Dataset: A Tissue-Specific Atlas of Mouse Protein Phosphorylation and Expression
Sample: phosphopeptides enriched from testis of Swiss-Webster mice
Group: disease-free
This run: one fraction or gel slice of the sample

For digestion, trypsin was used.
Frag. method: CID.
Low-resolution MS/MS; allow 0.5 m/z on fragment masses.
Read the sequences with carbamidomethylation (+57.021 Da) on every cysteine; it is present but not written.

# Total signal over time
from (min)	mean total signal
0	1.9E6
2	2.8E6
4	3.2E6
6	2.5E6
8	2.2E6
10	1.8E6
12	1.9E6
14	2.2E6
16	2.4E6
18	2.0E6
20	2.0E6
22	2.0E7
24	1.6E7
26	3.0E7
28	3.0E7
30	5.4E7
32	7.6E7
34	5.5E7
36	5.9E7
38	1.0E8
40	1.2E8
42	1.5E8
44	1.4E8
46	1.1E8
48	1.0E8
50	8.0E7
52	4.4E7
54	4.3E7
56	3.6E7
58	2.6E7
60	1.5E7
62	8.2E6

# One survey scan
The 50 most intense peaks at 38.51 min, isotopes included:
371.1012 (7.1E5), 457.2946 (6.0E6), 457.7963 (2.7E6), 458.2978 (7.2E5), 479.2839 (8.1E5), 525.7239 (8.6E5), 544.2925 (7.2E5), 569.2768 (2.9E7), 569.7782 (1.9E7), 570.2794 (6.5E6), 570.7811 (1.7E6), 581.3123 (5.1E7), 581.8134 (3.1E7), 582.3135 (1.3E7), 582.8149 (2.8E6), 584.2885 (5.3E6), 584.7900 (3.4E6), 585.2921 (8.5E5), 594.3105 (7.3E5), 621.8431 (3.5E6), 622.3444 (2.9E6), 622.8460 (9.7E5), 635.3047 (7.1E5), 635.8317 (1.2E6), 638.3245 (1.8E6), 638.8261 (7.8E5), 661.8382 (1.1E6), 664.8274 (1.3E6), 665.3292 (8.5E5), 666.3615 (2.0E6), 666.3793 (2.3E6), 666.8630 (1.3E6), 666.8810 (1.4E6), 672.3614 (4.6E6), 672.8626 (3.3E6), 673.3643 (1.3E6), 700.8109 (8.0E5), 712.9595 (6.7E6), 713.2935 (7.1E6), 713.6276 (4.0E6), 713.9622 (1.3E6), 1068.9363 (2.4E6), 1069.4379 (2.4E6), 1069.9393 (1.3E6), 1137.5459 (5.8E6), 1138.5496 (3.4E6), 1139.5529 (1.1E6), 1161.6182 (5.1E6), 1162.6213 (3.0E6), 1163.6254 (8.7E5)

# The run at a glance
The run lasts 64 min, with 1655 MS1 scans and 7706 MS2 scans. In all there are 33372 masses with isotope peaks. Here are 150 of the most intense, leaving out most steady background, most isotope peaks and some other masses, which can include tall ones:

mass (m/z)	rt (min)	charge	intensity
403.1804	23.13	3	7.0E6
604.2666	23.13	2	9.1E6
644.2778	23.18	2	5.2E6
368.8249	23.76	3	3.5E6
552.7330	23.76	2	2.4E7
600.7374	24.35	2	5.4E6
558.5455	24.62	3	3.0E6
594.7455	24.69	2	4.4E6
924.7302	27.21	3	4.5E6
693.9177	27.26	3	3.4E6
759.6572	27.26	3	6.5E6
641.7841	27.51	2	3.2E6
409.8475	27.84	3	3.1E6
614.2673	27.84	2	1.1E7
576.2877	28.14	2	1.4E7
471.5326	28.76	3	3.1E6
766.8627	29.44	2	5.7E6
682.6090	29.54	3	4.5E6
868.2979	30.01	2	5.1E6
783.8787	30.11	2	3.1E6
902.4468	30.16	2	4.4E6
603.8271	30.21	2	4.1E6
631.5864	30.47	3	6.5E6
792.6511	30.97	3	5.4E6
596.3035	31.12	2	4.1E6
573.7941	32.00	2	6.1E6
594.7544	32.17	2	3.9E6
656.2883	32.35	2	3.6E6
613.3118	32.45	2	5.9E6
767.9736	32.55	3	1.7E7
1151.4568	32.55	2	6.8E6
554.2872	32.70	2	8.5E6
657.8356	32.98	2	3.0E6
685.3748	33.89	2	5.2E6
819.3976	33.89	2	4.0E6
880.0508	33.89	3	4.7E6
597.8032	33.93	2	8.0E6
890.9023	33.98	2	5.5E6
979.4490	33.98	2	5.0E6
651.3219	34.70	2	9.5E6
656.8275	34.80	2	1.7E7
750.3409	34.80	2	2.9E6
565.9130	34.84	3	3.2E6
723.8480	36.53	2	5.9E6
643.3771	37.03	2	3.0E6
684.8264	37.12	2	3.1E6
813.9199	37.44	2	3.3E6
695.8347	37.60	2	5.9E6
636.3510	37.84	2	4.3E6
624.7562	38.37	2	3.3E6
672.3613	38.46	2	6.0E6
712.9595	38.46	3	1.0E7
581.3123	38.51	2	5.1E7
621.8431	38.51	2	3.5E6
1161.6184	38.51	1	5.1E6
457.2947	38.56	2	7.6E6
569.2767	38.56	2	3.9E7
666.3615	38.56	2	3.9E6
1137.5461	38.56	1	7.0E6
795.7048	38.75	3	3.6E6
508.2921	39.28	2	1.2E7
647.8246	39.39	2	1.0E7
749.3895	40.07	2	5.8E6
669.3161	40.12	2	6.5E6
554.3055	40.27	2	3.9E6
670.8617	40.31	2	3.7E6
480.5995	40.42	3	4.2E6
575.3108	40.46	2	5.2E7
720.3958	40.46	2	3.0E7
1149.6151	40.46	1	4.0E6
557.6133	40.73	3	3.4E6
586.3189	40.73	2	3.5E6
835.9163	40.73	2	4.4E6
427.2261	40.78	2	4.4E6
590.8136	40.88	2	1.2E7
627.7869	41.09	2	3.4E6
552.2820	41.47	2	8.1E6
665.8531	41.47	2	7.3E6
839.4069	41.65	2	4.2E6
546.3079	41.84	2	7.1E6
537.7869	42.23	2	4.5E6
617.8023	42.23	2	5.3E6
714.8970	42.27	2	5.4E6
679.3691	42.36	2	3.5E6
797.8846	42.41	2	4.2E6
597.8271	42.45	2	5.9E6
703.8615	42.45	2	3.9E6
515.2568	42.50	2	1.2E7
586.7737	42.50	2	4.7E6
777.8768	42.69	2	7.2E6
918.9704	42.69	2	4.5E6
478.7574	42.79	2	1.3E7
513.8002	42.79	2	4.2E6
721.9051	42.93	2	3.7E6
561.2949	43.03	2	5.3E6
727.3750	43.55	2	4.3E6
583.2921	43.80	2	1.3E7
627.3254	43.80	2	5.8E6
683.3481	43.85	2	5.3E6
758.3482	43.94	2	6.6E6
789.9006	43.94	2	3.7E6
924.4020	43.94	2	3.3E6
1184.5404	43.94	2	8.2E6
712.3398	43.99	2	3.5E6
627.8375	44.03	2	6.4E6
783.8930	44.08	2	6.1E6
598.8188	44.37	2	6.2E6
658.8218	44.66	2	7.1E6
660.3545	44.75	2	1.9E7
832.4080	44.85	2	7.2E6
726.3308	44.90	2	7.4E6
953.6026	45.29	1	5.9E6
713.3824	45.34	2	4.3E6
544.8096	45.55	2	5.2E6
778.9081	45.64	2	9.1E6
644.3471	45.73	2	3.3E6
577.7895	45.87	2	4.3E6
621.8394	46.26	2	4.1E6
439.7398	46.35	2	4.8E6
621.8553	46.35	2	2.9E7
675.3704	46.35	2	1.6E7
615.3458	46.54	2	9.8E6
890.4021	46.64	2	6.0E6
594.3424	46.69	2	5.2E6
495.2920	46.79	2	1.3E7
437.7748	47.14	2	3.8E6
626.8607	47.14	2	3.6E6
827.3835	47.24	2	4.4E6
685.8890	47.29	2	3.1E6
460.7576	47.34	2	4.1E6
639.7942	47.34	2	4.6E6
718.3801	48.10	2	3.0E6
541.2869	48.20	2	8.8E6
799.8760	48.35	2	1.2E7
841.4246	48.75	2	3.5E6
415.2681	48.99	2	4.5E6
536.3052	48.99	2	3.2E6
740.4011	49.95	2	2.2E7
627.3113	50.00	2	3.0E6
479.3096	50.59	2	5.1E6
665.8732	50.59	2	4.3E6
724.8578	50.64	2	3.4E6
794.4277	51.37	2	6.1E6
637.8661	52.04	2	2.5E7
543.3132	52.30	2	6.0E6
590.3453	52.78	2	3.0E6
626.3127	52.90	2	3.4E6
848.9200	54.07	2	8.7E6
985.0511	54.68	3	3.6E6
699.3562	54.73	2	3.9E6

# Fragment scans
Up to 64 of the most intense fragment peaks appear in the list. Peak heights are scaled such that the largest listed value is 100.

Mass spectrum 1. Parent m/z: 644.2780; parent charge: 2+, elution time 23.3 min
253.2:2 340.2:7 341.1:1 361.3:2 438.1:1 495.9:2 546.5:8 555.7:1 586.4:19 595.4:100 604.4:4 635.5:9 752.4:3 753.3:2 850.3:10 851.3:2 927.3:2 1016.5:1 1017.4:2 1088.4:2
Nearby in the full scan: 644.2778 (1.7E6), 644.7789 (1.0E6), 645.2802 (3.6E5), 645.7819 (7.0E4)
Proposed sequence: KAAS[+79.9663]PS[+79.9663]PQSVR
Match probability: 0.99
Source protein: a variant or close relative of Serine/arginine repetitive matrix protein 1 (Srrm1, Q52KI8)
Peak identities:
m/z 253.2: b3-18
m/z 340.2: b4-98
m/z 361.3: y3
m/z 586.4: y5
m/z 595.4: prec-98^2
m/z 604.4: b6-98
m/z 635.5: prec-18^2
m/z 752.4: y7-98
m/z 850.3: y7
m/z 851.3: y7 iso1
m/z 927.3: b8

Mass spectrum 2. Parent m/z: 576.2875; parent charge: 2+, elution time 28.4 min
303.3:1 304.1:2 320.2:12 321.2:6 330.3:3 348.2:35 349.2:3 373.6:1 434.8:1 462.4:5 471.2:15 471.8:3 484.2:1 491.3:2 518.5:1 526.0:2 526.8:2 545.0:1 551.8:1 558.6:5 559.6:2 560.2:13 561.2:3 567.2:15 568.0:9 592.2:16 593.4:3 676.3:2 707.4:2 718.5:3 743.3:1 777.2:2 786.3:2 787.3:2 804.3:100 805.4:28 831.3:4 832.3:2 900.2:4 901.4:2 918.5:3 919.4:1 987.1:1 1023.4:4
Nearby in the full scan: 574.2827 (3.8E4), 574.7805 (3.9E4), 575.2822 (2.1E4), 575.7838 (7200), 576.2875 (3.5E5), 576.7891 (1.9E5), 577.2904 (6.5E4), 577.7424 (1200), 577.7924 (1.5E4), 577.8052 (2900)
Proposed sequence: [-17.0265]-QVHPDTGISSK
Match probability: 0.99
Source protein: Histone H2B type 1-C/E/G (H2bc4, Q6ZWY9) (or a close relative)
Peak identities:
m/z 304.1: y3-17
m/z 320.2: a3
m/z 330.3: b3-18
m/z 348.2: b3
m/z 471.2: y9^2
m/z 560.2: b5
m/z 561.2: b5 iso1
m/z 567.2: prec-18^2
m/z 592.2: y6
m/z 593.4: y6 iso1
m/z 707.4: y7
m/z 718.5: b7
m/z 786.3: y8-18
m/z 804.3: y8
m/z 805.4: y8 iso1
m/z 831.3: b8
m/z 832.3: b8 iso1
m/z 918.5: b9
m/z 919.4: b9 iso1
m/z 1023.4: y10-17

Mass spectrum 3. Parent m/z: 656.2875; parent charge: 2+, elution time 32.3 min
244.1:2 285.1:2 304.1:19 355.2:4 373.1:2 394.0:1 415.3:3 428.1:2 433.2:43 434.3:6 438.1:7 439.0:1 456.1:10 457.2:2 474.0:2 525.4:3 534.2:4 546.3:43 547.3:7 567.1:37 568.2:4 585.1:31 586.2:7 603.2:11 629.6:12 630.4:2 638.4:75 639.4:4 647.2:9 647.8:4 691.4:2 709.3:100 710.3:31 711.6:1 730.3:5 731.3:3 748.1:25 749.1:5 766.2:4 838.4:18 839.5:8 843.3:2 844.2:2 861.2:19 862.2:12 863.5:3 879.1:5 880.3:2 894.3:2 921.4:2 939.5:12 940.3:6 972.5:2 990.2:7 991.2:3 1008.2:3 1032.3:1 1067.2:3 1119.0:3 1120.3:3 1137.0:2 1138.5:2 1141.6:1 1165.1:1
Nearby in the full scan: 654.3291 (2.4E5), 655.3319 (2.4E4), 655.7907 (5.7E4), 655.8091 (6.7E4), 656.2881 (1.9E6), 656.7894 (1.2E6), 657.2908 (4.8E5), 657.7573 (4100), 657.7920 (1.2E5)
Proposed sequence: EDQTEYLEER
Match probability: 0.99
Source protein: Heat shock protein HSP 90-alpha (Hsp90aa1, P07901) (or a close relative)
Peak identities:
m/z 304.1: y2
m/z 373.1: b3
m/z 415.3: y3-18
m/z 433.2: y3
m/z 434.3: y3 iso1
m/z 456.1: b4-18
m/z 474.0: b4
m/z 534.2: y8^2
m/z 546.3: y4
m/z 547.3: y4 iso1
m/z 585.1: b5-18
m/z 603.2: b5
m/z 647.2: prec-18^2
m/z 691.4: y5-18
m/z 709.3: y5
m/z 710.3: y5 iso1
m/z 766.2: b6
m/z 838.4: y6
m/z 839.5: y6 iso1
m/z 921.4: y7-18
m/z 939.5: y7
m/z 940.3: y7 iso1

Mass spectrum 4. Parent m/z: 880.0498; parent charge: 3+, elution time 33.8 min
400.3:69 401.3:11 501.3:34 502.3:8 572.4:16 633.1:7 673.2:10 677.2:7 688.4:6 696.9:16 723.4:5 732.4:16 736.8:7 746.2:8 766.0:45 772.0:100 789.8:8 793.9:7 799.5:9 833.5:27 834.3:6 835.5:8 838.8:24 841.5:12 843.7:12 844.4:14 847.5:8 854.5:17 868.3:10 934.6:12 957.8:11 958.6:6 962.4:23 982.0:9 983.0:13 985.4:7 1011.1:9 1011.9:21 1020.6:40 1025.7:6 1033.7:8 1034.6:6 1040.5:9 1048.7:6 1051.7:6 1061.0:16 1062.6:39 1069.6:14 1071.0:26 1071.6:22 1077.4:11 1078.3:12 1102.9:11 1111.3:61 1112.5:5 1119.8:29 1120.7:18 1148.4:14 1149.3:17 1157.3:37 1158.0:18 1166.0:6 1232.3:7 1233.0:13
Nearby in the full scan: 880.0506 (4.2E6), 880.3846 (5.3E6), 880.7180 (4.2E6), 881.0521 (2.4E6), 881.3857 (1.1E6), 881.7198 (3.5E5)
Proposed sequence: SGT[+79.9663]PPRPGSVTNMQADECTATPQR
Match probability: 0.55
Also possible: S[+79.9663]GTPPRPGSVTNMQADECTATPQR (0.40)
Source protein: Serine/arginine repetitive matrix protein 2 (Srrm2, Q8BTI8)
Peak identities (best match):
m/z 400.3: y3
m/z 401.3: y3 iso1
m/z 501.3: y4
m/z 572.4: y5
m/z 633.1: b13-98^2
m/z 696.9: b14-98^2
m/z 732.4: b8-98 or b15-98^2
m/z 746.2: b14^2
m/z 772.0: y21^3
m/z 789.8: b16-98^2
m/z 833.5: y7
m/z 834.3: y7 iso1
m/z 838.8: b16^2
m/z 847.5: prec-98^3
m/z 854.5: b17-98^2
m/z 934.6: b18-98^2
m/z 962.4: y8
m/z 982.0: y18^2
m/z 985.4: b19-98^2
m/z 1020.6: b20-98^2
m/z 1069.6: b20^2
m/z 1071.0: b21-98^2
m/z 1077.4: y9
m/z 1111.3: b21-18^2
m/z 1119.8: b22-98^2 or b21^2
m/z 1148.4: y10 or y21-18^2
m/z 1157.3: y21^2

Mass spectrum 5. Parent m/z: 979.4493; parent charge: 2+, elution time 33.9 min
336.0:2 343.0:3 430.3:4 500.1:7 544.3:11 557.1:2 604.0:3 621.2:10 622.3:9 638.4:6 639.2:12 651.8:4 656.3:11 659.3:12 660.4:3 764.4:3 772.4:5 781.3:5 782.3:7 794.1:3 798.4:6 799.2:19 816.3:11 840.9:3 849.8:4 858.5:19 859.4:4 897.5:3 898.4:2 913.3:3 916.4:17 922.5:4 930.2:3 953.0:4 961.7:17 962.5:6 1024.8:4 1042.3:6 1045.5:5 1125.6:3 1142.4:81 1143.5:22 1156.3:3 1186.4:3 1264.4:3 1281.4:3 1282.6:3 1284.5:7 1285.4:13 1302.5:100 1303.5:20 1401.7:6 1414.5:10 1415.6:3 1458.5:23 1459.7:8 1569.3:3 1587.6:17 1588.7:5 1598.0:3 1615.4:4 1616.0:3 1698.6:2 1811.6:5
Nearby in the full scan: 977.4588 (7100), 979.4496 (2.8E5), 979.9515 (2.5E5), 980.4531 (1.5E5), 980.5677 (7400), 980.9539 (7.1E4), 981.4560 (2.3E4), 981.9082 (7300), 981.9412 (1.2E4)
Proposed sequence: NQQEGVCPEGSIDNSPVK
Match probability: 0.99
Source protein: Serotransferrin (Tf, Q921I1)
Peak identities:
m/z 430.3: y4
m/z 500.1: b4
m/z 544.3: y5
m/z 557.1: b5
m/z 638.4: b6-18
m/z 639.2: b6-17
m/z 651.8: y12^2
m/z 656.3: b6
m/z 659.3: y6
m/z 660.4: y6 iso1
m/z 772.4: y7
m/z 798.4: b7-18
m/z 799.2: b7-17
m/z 816.3: b7
m/z 858.5: y16^2
m/z 913.3: b8
m/z 916.4: y9
m/z 922.5: y17^2
m/z 1042.3: b9
m/z 1045.5: y10
m/z 1125.6: y11-17
m/z 1142.4: y11
m/z 1143.5: y11 iso1
m/z 1186.4: b11
m/z 1281.4: b12-18
m/z 1282.6: b12-17
m/z 1284.5: y12-18
m/z 1285.4: y12-17
m/z 1302.5: y12
m/z 1303.5: y12 iso1
m/z 1401.7: y13
m/z 1414.5: b13
m/z 1415.6: b13 iso1
m/z 1458.5: y14
m/z 1459.7: y14 iso1
m/z 1587.6: y15
m/z 1588.7: y15 iso1
m/z 1698.6: y16-17
m/z 1811.6: b17

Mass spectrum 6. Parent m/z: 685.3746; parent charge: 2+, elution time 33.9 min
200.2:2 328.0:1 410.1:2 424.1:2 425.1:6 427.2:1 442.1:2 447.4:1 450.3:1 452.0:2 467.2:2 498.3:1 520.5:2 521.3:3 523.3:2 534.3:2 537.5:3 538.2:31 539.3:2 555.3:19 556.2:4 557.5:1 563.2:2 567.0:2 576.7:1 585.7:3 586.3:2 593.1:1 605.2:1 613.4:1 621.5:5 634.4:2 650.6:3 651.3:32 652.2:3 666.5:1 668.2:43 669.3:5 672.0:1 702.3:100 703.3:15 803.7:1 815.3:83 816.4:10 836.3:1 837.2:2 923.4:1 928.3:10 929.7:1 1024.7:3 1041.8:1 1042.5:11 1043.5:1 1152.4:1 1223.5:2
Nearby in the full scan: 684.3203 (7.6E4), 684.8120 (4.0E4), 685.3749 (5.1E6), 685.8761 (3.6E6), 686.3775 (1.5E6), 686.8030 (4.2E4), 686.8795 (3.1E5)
Proposed sequence: GAAQNIIPASTGAAK
Match probability: 0.99
Source protein: Glyceraldehyde-3-phosphate dehydrogenase (Gapdh, P16858)
Peak identities:
m/z 424.1: b5-18
m/z 425.1: b5-17
m/z 534.3: y6
m/z 537.5: b6-18
m/z 538.2: b6-17
m/z 539.3: b6-17 iso1
m/z 555.3: b6
m/z 556.2: b6 iso1
m/z 585.7: y12^2
m/z 621.5: y13^2
m/z 651.3: b7-17
m/z 652.2: b7-17 iso1
m/z 668.2: b7
m/z 669.3: b7 iso1
m/z 702.3: y8
m/z 703.3: y8 iso1
m/z 815.3: y9
m/z 816.4: y9 iso1
m/z 928.3: y10
m/z 1042.5: y11
m/z 1043.5: y11 iso1

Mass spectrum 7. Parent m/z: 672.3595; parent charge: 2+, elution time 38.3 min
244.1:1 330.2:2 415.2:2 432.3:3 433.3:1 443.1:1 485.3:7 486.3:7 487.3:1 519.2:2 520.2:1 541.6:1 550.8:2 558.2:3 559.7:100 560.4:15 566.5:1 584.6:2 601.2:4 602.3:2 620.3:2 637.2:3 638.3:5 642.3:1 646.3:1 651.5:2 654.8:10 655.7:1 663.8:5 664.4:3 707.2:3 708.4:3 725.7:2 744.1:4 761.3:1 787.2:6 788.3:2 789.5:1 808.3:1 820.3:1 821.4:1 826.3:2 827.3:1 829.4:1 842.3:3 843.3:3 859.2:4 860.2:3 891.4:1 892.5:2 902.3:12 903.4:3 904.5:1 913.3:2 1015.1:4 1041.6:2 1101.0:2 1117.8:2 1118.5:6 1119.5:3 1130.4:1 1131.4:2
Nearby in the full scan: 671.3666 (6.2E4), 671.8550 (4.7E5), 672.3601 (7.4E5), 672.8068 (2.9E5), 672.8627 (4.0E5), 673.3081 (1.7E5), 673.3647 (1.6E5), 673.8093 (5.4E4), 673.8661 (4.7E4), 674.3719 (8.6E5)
Proposed sequence: LIPEALSTSQER
Match probability: 0.98
Source protein: Histone H1t (H1-6, Q07133)
Peak identities:
m/z 432.3: y3
m/z 519.2: y4
m/z 559.7: y10^2
m/z 637.2: b6
m/z 707.2: y6

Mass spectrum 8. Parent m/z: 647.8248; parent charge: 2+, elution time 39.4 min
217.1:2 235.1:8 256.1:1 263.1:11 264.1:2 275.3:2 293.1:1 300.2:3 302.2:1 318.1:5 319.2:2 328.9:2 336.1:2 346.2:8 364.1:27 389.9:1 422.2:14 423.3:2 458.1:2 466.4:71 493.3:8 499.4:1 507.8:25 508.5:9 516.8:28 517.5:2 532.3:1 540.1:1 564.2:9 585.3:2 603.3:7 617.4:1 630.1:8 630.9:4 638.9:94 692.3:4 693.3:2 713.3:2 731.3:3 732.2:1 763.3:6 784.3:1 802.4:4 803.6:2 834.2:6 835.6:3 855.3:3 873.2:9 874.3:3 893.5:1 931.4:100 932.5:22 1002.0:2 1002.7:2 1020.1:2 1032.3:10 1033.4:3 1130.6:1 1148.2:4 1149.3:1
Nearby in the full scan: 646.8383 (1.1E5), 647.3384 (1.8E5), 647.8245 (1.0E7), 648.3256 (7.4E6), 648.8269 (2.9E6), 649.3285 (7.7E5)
Proposed sequence: DFTPAAQAAFQK
Match probability: 0.99
Source protein: Hemoglobin subunit beta-1 (Hbb-b1, P02088) (or a close relative)
Peak identities:
m/z 235.1: a2
m/z 263.1: b2
m/z 336.1: a3
m/z 346.2: b3-18
m/z 364.1: b3
m/z 422.2: y3
m/z 423.3: y3 iso1
m/z 466.4: y9^2
m/z 493.3: y4
m/z 507.8: y10-18^2
m/z 516.8: y10^2
m/z 564.2: y5
m/z 585.3: b6-18
m/z 603.3: b6
m/z 638.9: prec-18^2
m/z 692.3: y6
m/z 693.3: y6 iso1
m/z 731.3: b7
m/z 732.2: b7 iso1
m/z 763.3: y7
m/z 802.4: b8
m/z 803.6: b8 iso1
m/z 834.2: y8
m/z 855.3: b9-18
m/z 873.2: b9
m/z 874.3: b9 iso1
m/z 931.4: y9
m/z 932.5: y9 iso1
m/z 1032.3: y10
m/z 1033.4: y10 iso1

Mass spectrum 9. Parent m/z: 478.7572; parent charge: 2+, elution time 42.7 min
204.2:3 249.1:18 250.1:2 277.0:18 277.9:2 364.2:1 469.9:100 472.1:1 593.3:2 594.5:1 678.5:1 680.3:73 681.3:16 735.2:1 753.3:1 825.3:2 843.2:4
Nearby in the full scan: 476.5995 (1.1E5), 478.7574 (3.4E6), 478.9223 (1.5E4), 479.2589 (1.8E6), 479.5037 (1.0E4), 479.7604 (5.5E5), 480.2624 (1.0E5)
Proposed sequence: LYSEFLGK
Match probability: 0.99
Source protein: Glutathione S-transferase Mu 2 (Gstm2, P15626) (or a close relative)
Peak identities:
m/z 204.2: y2
m/z 249.1: a2
m/z 277.0: b2
m/z 364.2: b3
m/z 469.9: prec-18^2
m/z 593.3: y5
m/z 680.3: y6
m/z 681.3: y6 iso1
m/z 753.3: b6
m/z 825.3: y7-18
m/z 843.2: y7

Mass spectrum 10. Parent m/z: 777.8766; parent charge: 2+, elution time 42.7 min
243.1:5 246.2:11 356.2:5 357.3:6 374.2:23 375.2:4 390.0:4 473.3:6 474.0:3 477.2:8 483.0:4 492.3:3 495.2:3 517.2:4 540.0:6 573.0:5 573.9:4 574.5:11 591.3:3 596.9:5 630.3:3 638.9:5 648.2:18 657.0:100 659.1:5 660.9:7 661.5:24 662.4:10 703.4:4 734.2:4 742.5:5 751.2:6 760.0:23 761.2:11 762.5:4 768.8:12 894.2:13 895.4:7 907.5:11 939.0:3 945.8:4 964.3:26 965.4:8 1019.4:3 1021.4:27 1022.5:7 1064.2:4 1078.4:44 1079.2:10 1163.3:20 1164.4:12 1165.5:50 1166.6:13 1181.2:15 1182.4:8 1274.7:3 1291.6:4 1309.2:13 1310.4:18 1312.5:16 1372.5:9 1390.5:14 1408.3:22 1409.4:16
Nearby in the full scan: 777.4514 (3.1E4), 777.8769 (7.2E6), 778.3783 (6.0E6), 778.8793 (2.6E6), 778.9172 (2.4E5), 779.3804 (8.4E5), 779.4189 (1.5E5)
Proposed sequence: LEFSGGGM[+15.9949]DATVQVK
Match probability: 0.99
Source protein: Testis-expressed protein 101 (Tex101, Q9JMI7)
Peak identities:
m/z 243.1: b2
m/z 246.2: y2
m/z 356.2: y3-18
m/z 374.2: y3
m/z 375.2: y3 iso1
m/z 390.0: b3
m/z 473.3: y4
m/z 477.2: b4
m/z 573.0: b6-18
m/z 591.3: b6
m/z 630.3: b7-18
m/z 648.2: b7
m/z 657.0: y13^2
m/z 760.0: y7
m/z 761.2: y7 iso1
m/z 768.8: prec-18^2
m/z 907.5: y8
m/z 964.3: y9
m/z 965.4: y9 iso1
m/z 1021.4: y10
m/z 1022.5: y10 iso1
m/z 1064.2: b11-18
m/z 1078.4: y11
m/z 1079.2: y11 iso1
m/z 1163.3: b12-18
m/z 1164.4: b12-18 iso1
m/z 1165.5: y12
m/z 1166.6: y12 iso1
m/z 1181.2: b12
m/z 1182.4: b12 iso1
m/z 1291.6: b13-18
m/z 1312.5: y13
m/z 1390.5: b14-18
m/z 1408.3: b14
m/z 1409.4: b14 iso1

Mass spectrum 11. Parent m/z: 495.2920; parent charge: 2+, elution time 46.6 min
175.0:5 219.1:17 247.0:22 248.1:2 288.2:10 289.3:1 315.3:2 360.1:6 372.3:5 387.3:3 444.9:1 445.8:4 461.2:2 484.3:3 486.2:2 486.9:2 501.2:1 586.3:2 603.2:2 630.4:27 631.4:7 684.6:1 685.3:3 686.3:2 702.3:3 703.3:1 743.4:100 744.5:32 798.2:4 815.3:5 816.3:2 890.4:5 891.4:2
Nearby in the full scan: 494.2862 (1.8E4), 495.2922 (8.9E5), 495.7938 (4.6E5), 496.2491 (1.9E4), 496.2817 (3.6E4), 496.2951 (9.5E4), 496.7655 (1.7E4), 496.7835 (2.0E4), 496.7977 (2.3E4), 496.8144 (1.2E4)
Proposed sequence: VFLENVIR
Match probability: 0.99
Source protein: Histone H4 (H4c1, P62806)
Peak identities:
m/z 175.0: y1
m/z 219.1: a2
m/z 247.0: b2
m/z 288.2: y2
m/z 360.1: b3
m/z 372.3: y6^2
m/z 387.3: y3
m/z 445.8: y7^2
m/z 461.2: a4
m/z 484.3: y4-17
m/z 603.2: b5
m/z 630.4: y5
m/z 631.4: y5 iso1
m/z 685.3: b6-17
m/z 686.3: b6-17 iso1
m/z 702.3: b6
m/z 703.3: b6 iso1
m/z 743.4: y6
m/z 744.5: y6 iso1
m/z 798.2: b7-17
m/z 815.3: b7
m/z 816.3: b7 iso1
m/z 890.4: y7
m/z 891.4: y7 iso1

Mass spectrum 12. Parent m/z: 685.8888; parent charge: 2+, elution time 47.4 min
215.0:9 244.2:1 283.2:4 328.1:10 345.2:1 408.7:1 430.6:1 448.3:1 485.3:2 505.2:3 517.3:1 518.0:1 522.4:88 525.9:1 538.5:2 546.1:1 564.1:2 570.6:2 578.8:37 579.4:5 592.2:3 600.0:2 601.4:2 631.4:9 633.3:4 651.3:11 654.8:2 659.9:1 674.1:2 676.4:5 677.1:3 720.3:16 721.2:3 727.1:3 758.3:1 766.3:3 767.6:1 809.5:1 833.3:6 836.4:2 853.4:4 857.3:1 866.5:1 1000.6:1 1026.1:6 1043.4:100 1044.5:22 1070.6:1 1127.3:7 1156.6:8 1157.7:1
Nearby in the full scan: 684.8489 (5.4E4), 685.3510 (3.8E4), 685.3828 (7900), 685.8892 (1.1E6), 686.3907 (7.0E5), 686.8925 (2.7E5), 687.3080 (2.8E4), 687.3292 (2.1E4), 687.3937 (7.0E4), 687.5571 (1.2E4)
Proposed sequence: TIIPLISQCTPK
Match probability: 0.99
Source protein: Malate dehydrogenase, mitochondrial (Mdh2, P08249)
Peak identities:
m/z 215.0: b2
m/z 328.1: b3
m/z 505.2: y4
m/z 522.4: y9^2
m/z 578.8: y10^2
m/z 651.3: b6
m/z 720.3: y6
m/z 721.2: y6 iso1
m/z 833.3: y7
m/z 1043.4: y9
m/z 1044.5: y9 iso1
m/z 1156.6: y10
m/z 1157.7: y10 iso1

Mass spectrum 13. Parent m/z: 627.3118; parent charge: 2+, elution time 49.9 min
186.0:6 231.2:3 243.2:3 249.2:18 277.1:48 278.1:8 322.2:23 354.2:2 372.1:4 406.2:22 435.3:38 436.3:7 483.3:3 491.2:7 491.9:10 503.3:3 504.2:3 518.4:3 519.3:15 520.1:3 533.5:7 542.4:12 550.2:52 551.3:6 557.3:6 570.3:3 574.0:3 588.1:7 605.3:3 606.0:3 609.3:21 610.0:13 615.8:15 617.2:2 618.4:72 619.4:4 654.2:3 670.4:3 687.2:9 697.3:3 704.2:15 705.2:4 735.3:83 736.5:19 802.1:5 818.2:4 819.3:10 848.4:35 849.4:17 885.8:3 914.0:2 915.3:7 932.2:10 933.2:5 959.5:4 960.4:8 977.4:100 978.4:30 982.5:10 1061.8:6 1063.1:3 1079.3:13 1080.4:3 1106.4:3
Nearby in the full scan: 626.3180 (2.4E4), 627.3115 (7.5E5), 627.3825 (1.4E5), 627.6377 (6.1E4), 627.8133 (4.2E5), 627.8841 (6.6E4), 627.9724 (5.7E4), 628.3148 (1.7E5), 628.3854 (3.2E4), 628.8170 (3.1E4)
Proposed sequence: FEELNADLFR
Match probability: 0.99
Source protein: Heat shock-related 70 kDa protein 2 (Hspa2, P17156) (or a close relative)
Peak identities:
m/z 249.2: a2
m/z 277.1: b2
m/z 322.2: y2
m/z 406.2: b3
m/z 435.3: y3
m/z 436.3: y3 iso1
m/z 491.2: a4
m/z 519.3: b4
m/z 520.1: b4 iso1
m/z 550.2: y4
m/z 551.3: y4 iso1
m/z 605.3: a5
m/z 618.4: prec-18^2
m/z 687.2: b6-17
m/z 704.2: b6
m/z 705.2: b6 iso1
m/z 735.3: y6
m/z 736.5: y6 iso1
m/z 819.3: b7
m/z 848.4: y7
m/z 849.4: y7 iso1
m/z 915.3: b8-17
m/z 932.2: b8
m/z 933.2: b8 iso1
m/z 959.5: y8-18
m/z 960.4: y8-17
m/z 977.4: y8
m/z 978.4: y8 iso1
m/z 1079.3: b9
m/z 1080.4: b9 iso1
m/z 1106.4: y9

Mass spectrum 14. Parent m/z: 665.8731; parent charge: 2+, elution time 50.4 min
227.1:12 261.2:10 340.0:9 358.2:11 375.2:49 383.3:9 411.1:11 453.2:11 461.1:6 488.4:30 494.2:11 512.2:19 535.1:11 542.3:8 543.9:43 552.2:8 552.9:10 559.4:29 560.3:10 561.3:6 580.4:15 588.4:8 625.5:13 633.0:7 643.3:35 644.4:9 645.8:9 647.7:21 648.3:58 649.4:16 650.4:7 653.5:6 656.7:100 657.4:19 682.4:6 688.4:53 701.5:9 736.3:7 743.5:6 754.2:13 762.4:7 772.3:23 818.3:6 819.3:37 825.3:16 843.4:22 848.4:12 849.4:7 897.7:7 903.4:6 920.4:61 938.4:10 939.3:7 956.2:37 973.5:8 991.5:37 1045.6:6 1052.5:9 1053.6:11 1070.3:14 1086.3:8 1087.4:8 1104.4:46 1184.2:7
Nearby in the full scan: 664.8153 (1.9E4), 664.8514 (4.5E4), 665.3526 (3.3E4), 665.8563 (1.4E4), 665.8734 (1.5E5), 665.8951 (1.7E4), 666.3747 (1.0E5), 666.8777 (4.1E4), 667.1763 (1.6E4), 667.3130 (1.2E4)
Proposed sequence: LLLATMEALNGGK
Match probability: 0.99
Source protein: Aldehyde dehydrogenase 1A1 (Aldh1a1, P24549)
Peak identities:
m/z 227.1: b2
m/z 261.2: y3
m/z 340.0: b3
m/z 358.2: y4-17
m/z 375.2: y4
m/z 383.3: a4
m/z 411.1: b4
m/z 488.4: y5
m/z 494.2: b5-18
m/z 512.2: b5
m/z 542.3: y6-17
m/z 552.9: y11^2
m/z 559.4: y6
m/z 560.3: y6 iso1
m/z 643.3: b6
m/z 644.4: b6 iso1
m/z 656.7: prec-18^2
m/z 688.4: y7
m/z 754.2: b7-18
m/z 772.3: b7
m/z 819.3: y8
m/z 825.3: b8-18
m/z 843.4: b8
m/z 903.4: y9-17
m/z 920.4: y9
m/z 938.4: b9-18
m/z 939.3: b9-18 iso1
m/z 956.2: b9
m/z 973.5: y10-18
m/z 991.5: y10
m/z 1052.5: b10-18
m/z 1053.6: b10-17
m/z 1104.4: y11

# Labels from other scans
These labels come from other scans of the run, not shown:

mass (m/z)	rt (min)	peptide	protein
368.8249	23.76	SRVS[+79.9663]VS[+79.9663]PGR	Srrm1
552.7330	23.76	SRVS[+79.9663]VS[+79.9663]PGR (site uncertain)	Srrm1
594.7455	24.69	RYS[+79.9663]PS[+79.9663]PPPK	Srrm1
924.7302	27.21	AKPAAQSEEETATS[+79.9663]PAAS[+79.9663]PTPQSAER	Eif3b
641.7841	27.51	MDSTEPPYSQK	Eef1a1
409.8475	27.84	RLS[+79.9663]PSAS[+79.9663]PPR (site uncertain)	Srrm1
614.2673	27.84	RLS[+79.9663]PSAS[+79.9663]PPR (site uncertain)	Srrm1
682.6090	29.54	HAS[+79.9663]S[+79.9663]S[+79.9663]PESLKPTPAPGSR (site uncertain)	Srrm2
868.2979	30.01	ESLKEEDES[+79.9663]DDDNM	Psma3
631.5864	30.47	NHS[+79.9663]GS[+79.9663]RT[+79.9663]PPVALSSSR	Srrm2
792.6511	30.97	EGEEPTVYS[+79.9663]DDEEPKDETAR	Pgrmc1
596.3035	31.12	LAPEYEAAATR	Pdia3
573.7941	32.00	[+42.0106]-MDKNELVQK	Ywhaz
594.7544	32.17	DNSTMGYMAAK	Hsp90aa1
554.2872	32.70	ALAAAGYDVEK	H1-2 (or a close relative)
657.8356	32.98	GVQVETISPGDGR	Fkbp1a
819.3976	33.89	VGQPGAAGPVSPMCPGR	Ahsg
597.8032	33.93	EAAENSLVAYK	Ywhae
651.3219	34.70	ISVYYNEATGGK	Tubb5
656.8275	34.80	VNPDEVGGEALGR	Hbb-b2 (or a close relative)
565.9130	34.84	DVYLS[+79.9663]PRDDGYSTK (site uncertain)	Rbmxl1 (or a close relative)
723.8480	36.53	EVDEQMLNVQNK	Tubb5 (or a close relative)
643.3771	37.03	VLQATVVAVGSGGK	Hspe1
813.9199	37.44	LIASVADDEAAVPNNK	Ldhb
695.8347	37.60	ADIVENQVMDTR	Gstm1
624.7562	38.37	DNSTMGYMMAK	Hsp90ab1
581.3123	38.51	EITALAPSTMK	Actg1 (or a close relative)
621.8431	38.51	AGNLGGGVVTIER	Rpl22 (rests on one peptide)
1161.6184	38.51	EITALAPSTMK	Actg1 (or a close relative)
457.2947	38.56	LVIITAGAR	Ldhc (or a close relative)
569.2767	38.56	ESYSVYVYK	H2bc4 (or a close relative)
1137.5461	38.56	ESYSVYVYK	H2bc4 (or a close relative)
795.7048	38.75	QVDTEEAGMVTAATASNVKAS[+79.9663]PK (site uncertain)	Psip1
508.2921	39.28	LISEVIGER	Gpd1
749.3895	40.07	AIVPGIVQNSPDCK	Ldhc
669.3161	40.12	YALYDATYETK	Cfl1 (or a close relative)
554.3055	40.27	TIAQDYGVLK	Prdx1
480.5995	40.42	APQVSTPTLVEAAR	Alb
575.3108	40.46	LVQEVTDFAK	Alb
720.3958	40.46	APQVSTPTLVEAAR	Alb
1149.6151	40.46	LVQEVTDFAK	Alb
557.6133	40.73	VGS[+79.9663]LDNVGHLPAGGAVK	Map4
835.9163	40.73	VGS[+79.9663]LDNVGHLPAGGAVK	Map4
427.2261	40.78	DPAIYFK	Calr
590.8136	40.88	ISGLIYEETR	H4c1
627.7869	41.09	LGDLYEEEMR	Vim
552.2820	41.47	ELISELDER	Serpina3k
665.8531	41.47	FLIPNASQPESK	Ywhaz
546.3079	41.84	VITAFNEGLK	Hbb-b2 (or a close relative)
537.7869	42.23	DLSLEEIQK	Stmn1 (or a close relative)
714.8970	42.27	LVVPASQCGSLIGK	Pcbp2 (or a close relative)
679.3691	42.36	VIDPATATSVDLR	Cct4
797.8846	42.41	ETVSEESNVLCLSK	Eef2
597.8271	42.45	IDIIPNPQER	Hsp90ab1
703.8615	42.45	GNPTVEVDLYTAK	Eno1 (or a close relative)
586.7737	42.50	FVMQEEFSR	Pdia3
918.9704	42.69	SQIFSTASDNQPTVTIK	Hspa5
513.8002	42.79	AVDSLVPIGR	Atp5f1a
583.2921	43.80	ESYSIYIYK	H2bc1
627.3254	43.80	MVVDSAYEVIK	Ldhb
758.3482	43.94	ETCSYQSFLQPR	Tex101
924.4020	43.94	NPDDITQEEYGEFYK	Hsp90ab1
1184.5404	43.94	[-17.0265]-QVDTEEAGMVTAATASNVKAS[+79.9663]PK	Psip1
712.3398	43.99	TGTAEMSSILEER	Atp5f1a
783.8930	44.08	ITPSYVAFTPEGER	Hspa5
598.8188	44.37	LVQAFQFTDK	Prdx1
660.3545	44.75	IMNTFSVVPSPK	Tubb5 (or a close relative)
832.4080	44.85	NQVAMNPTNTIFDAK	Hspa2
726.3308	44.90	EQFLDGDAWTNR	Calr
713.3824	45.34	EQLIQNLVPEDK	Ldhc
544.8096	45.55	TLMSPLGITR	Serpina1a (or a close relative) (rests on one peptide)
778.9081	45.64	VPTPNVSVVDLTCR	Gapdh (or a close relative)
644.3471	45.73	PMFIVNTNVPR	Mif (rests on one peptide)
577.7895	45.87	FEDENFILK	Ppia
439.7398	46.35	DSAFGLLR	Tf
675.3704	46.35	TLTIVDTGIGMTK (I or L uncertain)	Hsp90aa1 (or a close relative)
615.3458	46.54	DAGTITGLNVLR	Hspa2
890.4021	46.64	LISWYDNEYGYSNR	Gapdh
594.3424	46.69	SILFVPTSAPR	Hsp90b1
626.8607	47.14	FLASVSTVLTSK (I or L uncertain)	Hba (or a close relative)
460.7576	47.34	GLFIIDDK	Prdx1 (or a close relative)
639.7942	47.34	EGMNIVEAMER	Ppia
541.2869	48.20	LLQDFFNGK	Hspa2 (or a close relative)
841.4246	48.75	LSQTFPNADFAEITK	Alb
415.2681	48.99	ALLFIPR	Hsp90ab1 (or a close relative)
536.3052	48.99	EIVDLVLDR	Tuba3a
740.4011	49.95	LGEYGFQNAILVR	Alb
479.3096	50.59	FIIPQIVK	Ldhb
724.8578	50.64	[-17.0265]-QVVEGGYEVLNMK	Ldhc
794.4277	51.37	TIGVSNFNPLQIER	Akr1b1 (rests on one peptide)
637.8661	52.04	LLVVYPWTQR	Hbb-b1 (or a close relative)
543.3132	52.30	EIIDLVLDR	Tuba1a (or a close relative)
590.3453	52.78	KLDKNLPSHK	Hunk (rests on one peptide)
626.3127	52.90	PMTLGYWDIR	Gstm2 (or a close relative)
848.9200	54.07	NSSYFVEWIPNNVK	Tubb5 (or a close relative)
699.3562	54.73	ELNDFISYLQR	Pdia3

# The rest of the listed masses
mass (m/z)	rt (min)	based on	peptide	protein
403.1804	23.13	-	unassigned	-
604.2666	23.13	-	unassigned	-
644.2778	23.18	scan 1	KAAS[+79.9663]PS[+79.9663]PQSVR	a variant or close relative of Srrm1
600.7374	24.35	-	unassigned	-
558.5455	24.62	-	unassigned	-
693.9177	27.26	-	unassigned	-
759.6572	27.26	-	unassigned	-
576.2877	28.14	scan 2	[-17.0265]-QVHPDTGISSK	H2bc4 (or a close relative)
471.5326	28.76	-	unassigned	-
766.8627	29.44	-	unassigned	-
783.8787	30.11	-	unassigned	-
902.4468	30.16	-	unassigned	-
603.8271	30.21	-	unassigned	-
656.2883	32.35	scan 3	EDQTEYLEER	Hsp90aa1 (or a close relative)
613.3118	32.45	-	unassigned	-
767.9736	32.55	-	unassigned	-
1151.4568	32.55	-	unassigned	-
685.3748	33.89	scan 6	GAAQNIIPASTGAAK	Gapdh
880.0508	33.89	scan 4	SGT[+79.9663]PPRPGSVTNMQADECTATPQR (site uncertain)	Srrm2
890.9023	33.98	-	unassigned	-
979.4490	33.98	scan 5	NQQEGVCPEGSIDNSPVK	Tf
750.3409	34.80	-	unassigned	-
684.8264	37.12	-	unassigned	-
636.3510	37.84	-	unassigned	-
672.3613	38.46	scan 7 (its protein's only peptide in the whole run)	LIPEALSTSQER	H1-6 (rests on one peptide)
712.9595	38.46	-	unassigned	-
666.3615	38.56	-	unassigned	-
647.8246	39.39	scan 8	DFTPAAQAAFQK	Hbb-b1 (or a close relative)
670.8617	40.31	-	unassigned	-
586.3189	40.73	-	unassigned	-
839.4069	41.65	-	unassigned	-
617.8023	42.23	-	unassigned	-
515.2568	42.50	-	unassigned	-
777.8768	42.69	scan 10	LEFSGGGM[+15.9949]DATVQVK	Tex101
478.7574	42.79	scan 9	LYSEFLGK	Gstm2 (or a close relative)
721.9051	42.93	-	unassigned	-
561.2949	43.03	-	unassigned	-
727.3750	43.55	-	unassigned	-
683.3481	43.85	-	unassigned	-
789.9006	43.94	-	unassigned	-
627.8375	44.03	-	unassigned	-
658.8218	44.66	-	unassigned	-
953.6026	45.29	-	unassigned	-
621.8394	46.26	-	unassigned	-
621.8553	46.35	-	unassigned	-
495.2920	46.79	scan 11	VFLENVIR	H4c1
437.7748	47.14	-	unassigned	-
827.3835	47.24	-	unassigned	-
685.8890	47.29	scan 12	TIIPLISQCTPK	Mdh2
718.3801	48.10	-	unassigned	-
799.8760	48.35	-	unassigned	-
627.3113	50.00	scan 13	FEELNADLFR	Hspa2 (or a close relative)
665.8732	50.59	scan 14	LLLATMEALNGGK	Aldh1a1
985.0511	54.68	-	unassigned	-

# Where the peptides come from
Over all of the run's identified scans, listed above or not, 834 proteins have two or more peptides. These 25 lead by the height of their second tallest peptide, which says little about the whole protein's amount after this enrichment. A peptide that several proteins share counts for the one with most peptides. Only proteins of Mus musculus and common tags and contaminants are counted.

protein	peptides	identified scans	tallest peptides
Histone H2B type 1-C/E/G (H2bc4, Q6ZWY9) (or a close relative)	4	12	7.6E7 3.9E7 1.4E7
Albumin (Alb, P07724)	13	32	5.2E7 3.0E7 2.2E7
Actin, cytoplasmic 2 (Actg1, P63260)	10	17	5.1E7 2.0E7 2.7E6
Heat shock protein HSP 90-alpha (Hsp90aa1, P07901)	11	19	2.1E7 1.6E7 9.7E6
Histone H4 (H4c1, P62806)	4	8	1.3E7 1.2E7 2.2E6
Serine/arginine repetitive matrix protein 1 (Srrm1, Q52KI8)	15	40	2.4E7 1.1E7 7.0E6
Tubulin beta-5 chain (Tubb5, P99024)	12	25	1.9E7 1.0E7 9.5E6
Hemoglobin subunit beta-1 (Hbb-b1, P02088)	7	14	2.5E7 1.0E7 1.9E6
Heat shock-related 70 kDa protein 2 (Hspa2, P17156)	15	23	1.9E7 9.8E6 8.8E6
Hemoglobin subunit beta-2 (Hbb-b2, P02089)	3	3	1.7E7 7.1E6 4.1E5
Endoplasmic reticulum chaperone BiP (Hspa5, P20029)	12	18	8.0E6 6.7E6 6.1E6
Testis-expressed protein 101 (Tex101, Q9JMI7)	4	6	7.2E6 6.6E6 1.3E6
14-3-3 protein zeta/delta (Ywhaz, P63101)	5	8	7.3E6 6.1E6 1.9E6
Glyceraldehyde-3-phosphate dehydrogenase (Gapdh, P16858)	7	15	9.1E6 6.0E6 5.2E6
Glutathione S-transferase Mu 1 (Gstm1, P10649)	8	12	9.0E6 5.9E6 2.9E6
L-lactate dehydrogenase C chain (Ldhc, P00342)	6	12	7.6E6 5.8E6 4.3E6
Endoplasmin (Hsp90b1, P08113)	7	9	8.4E6 5.2E6 5.2E6
L-lactate dehydrogenase B chain (Ldhb, P16125)	6	6	5.8E6 5.1E6 3.3E6
Heat shock cognate 71 kDa protein (Hspa8, P63017)	8	12	7.1E6 4.9E6 1.4E6
Serotransferrin (Tf, Q921I1)	14	21	5.0E6 4.8E6 2.7E6
Serine/arginine repetitive matrix protein 2 (Srrm2, Q8BTI8)	21	51	6.5E6 4.7E6 4.5E6
Peptidyl-prolyl cis-trans isomerase A (Ppia, P17742)	7	13	1.2E7 4.6E6 4.3E6
Heat shock protein HSP 90-beta (Hsp90ab1, P11499)	7	8	5.9E6 4.5E6 3.3E6
Calreticulin (Calr, P14211)	4	5	7.4E6 4.4E6 4.3E5
Protein disulfide-isomerase A3 (Pdia3, P27773)	10	11	4.7E6 4.1E6 3.9E6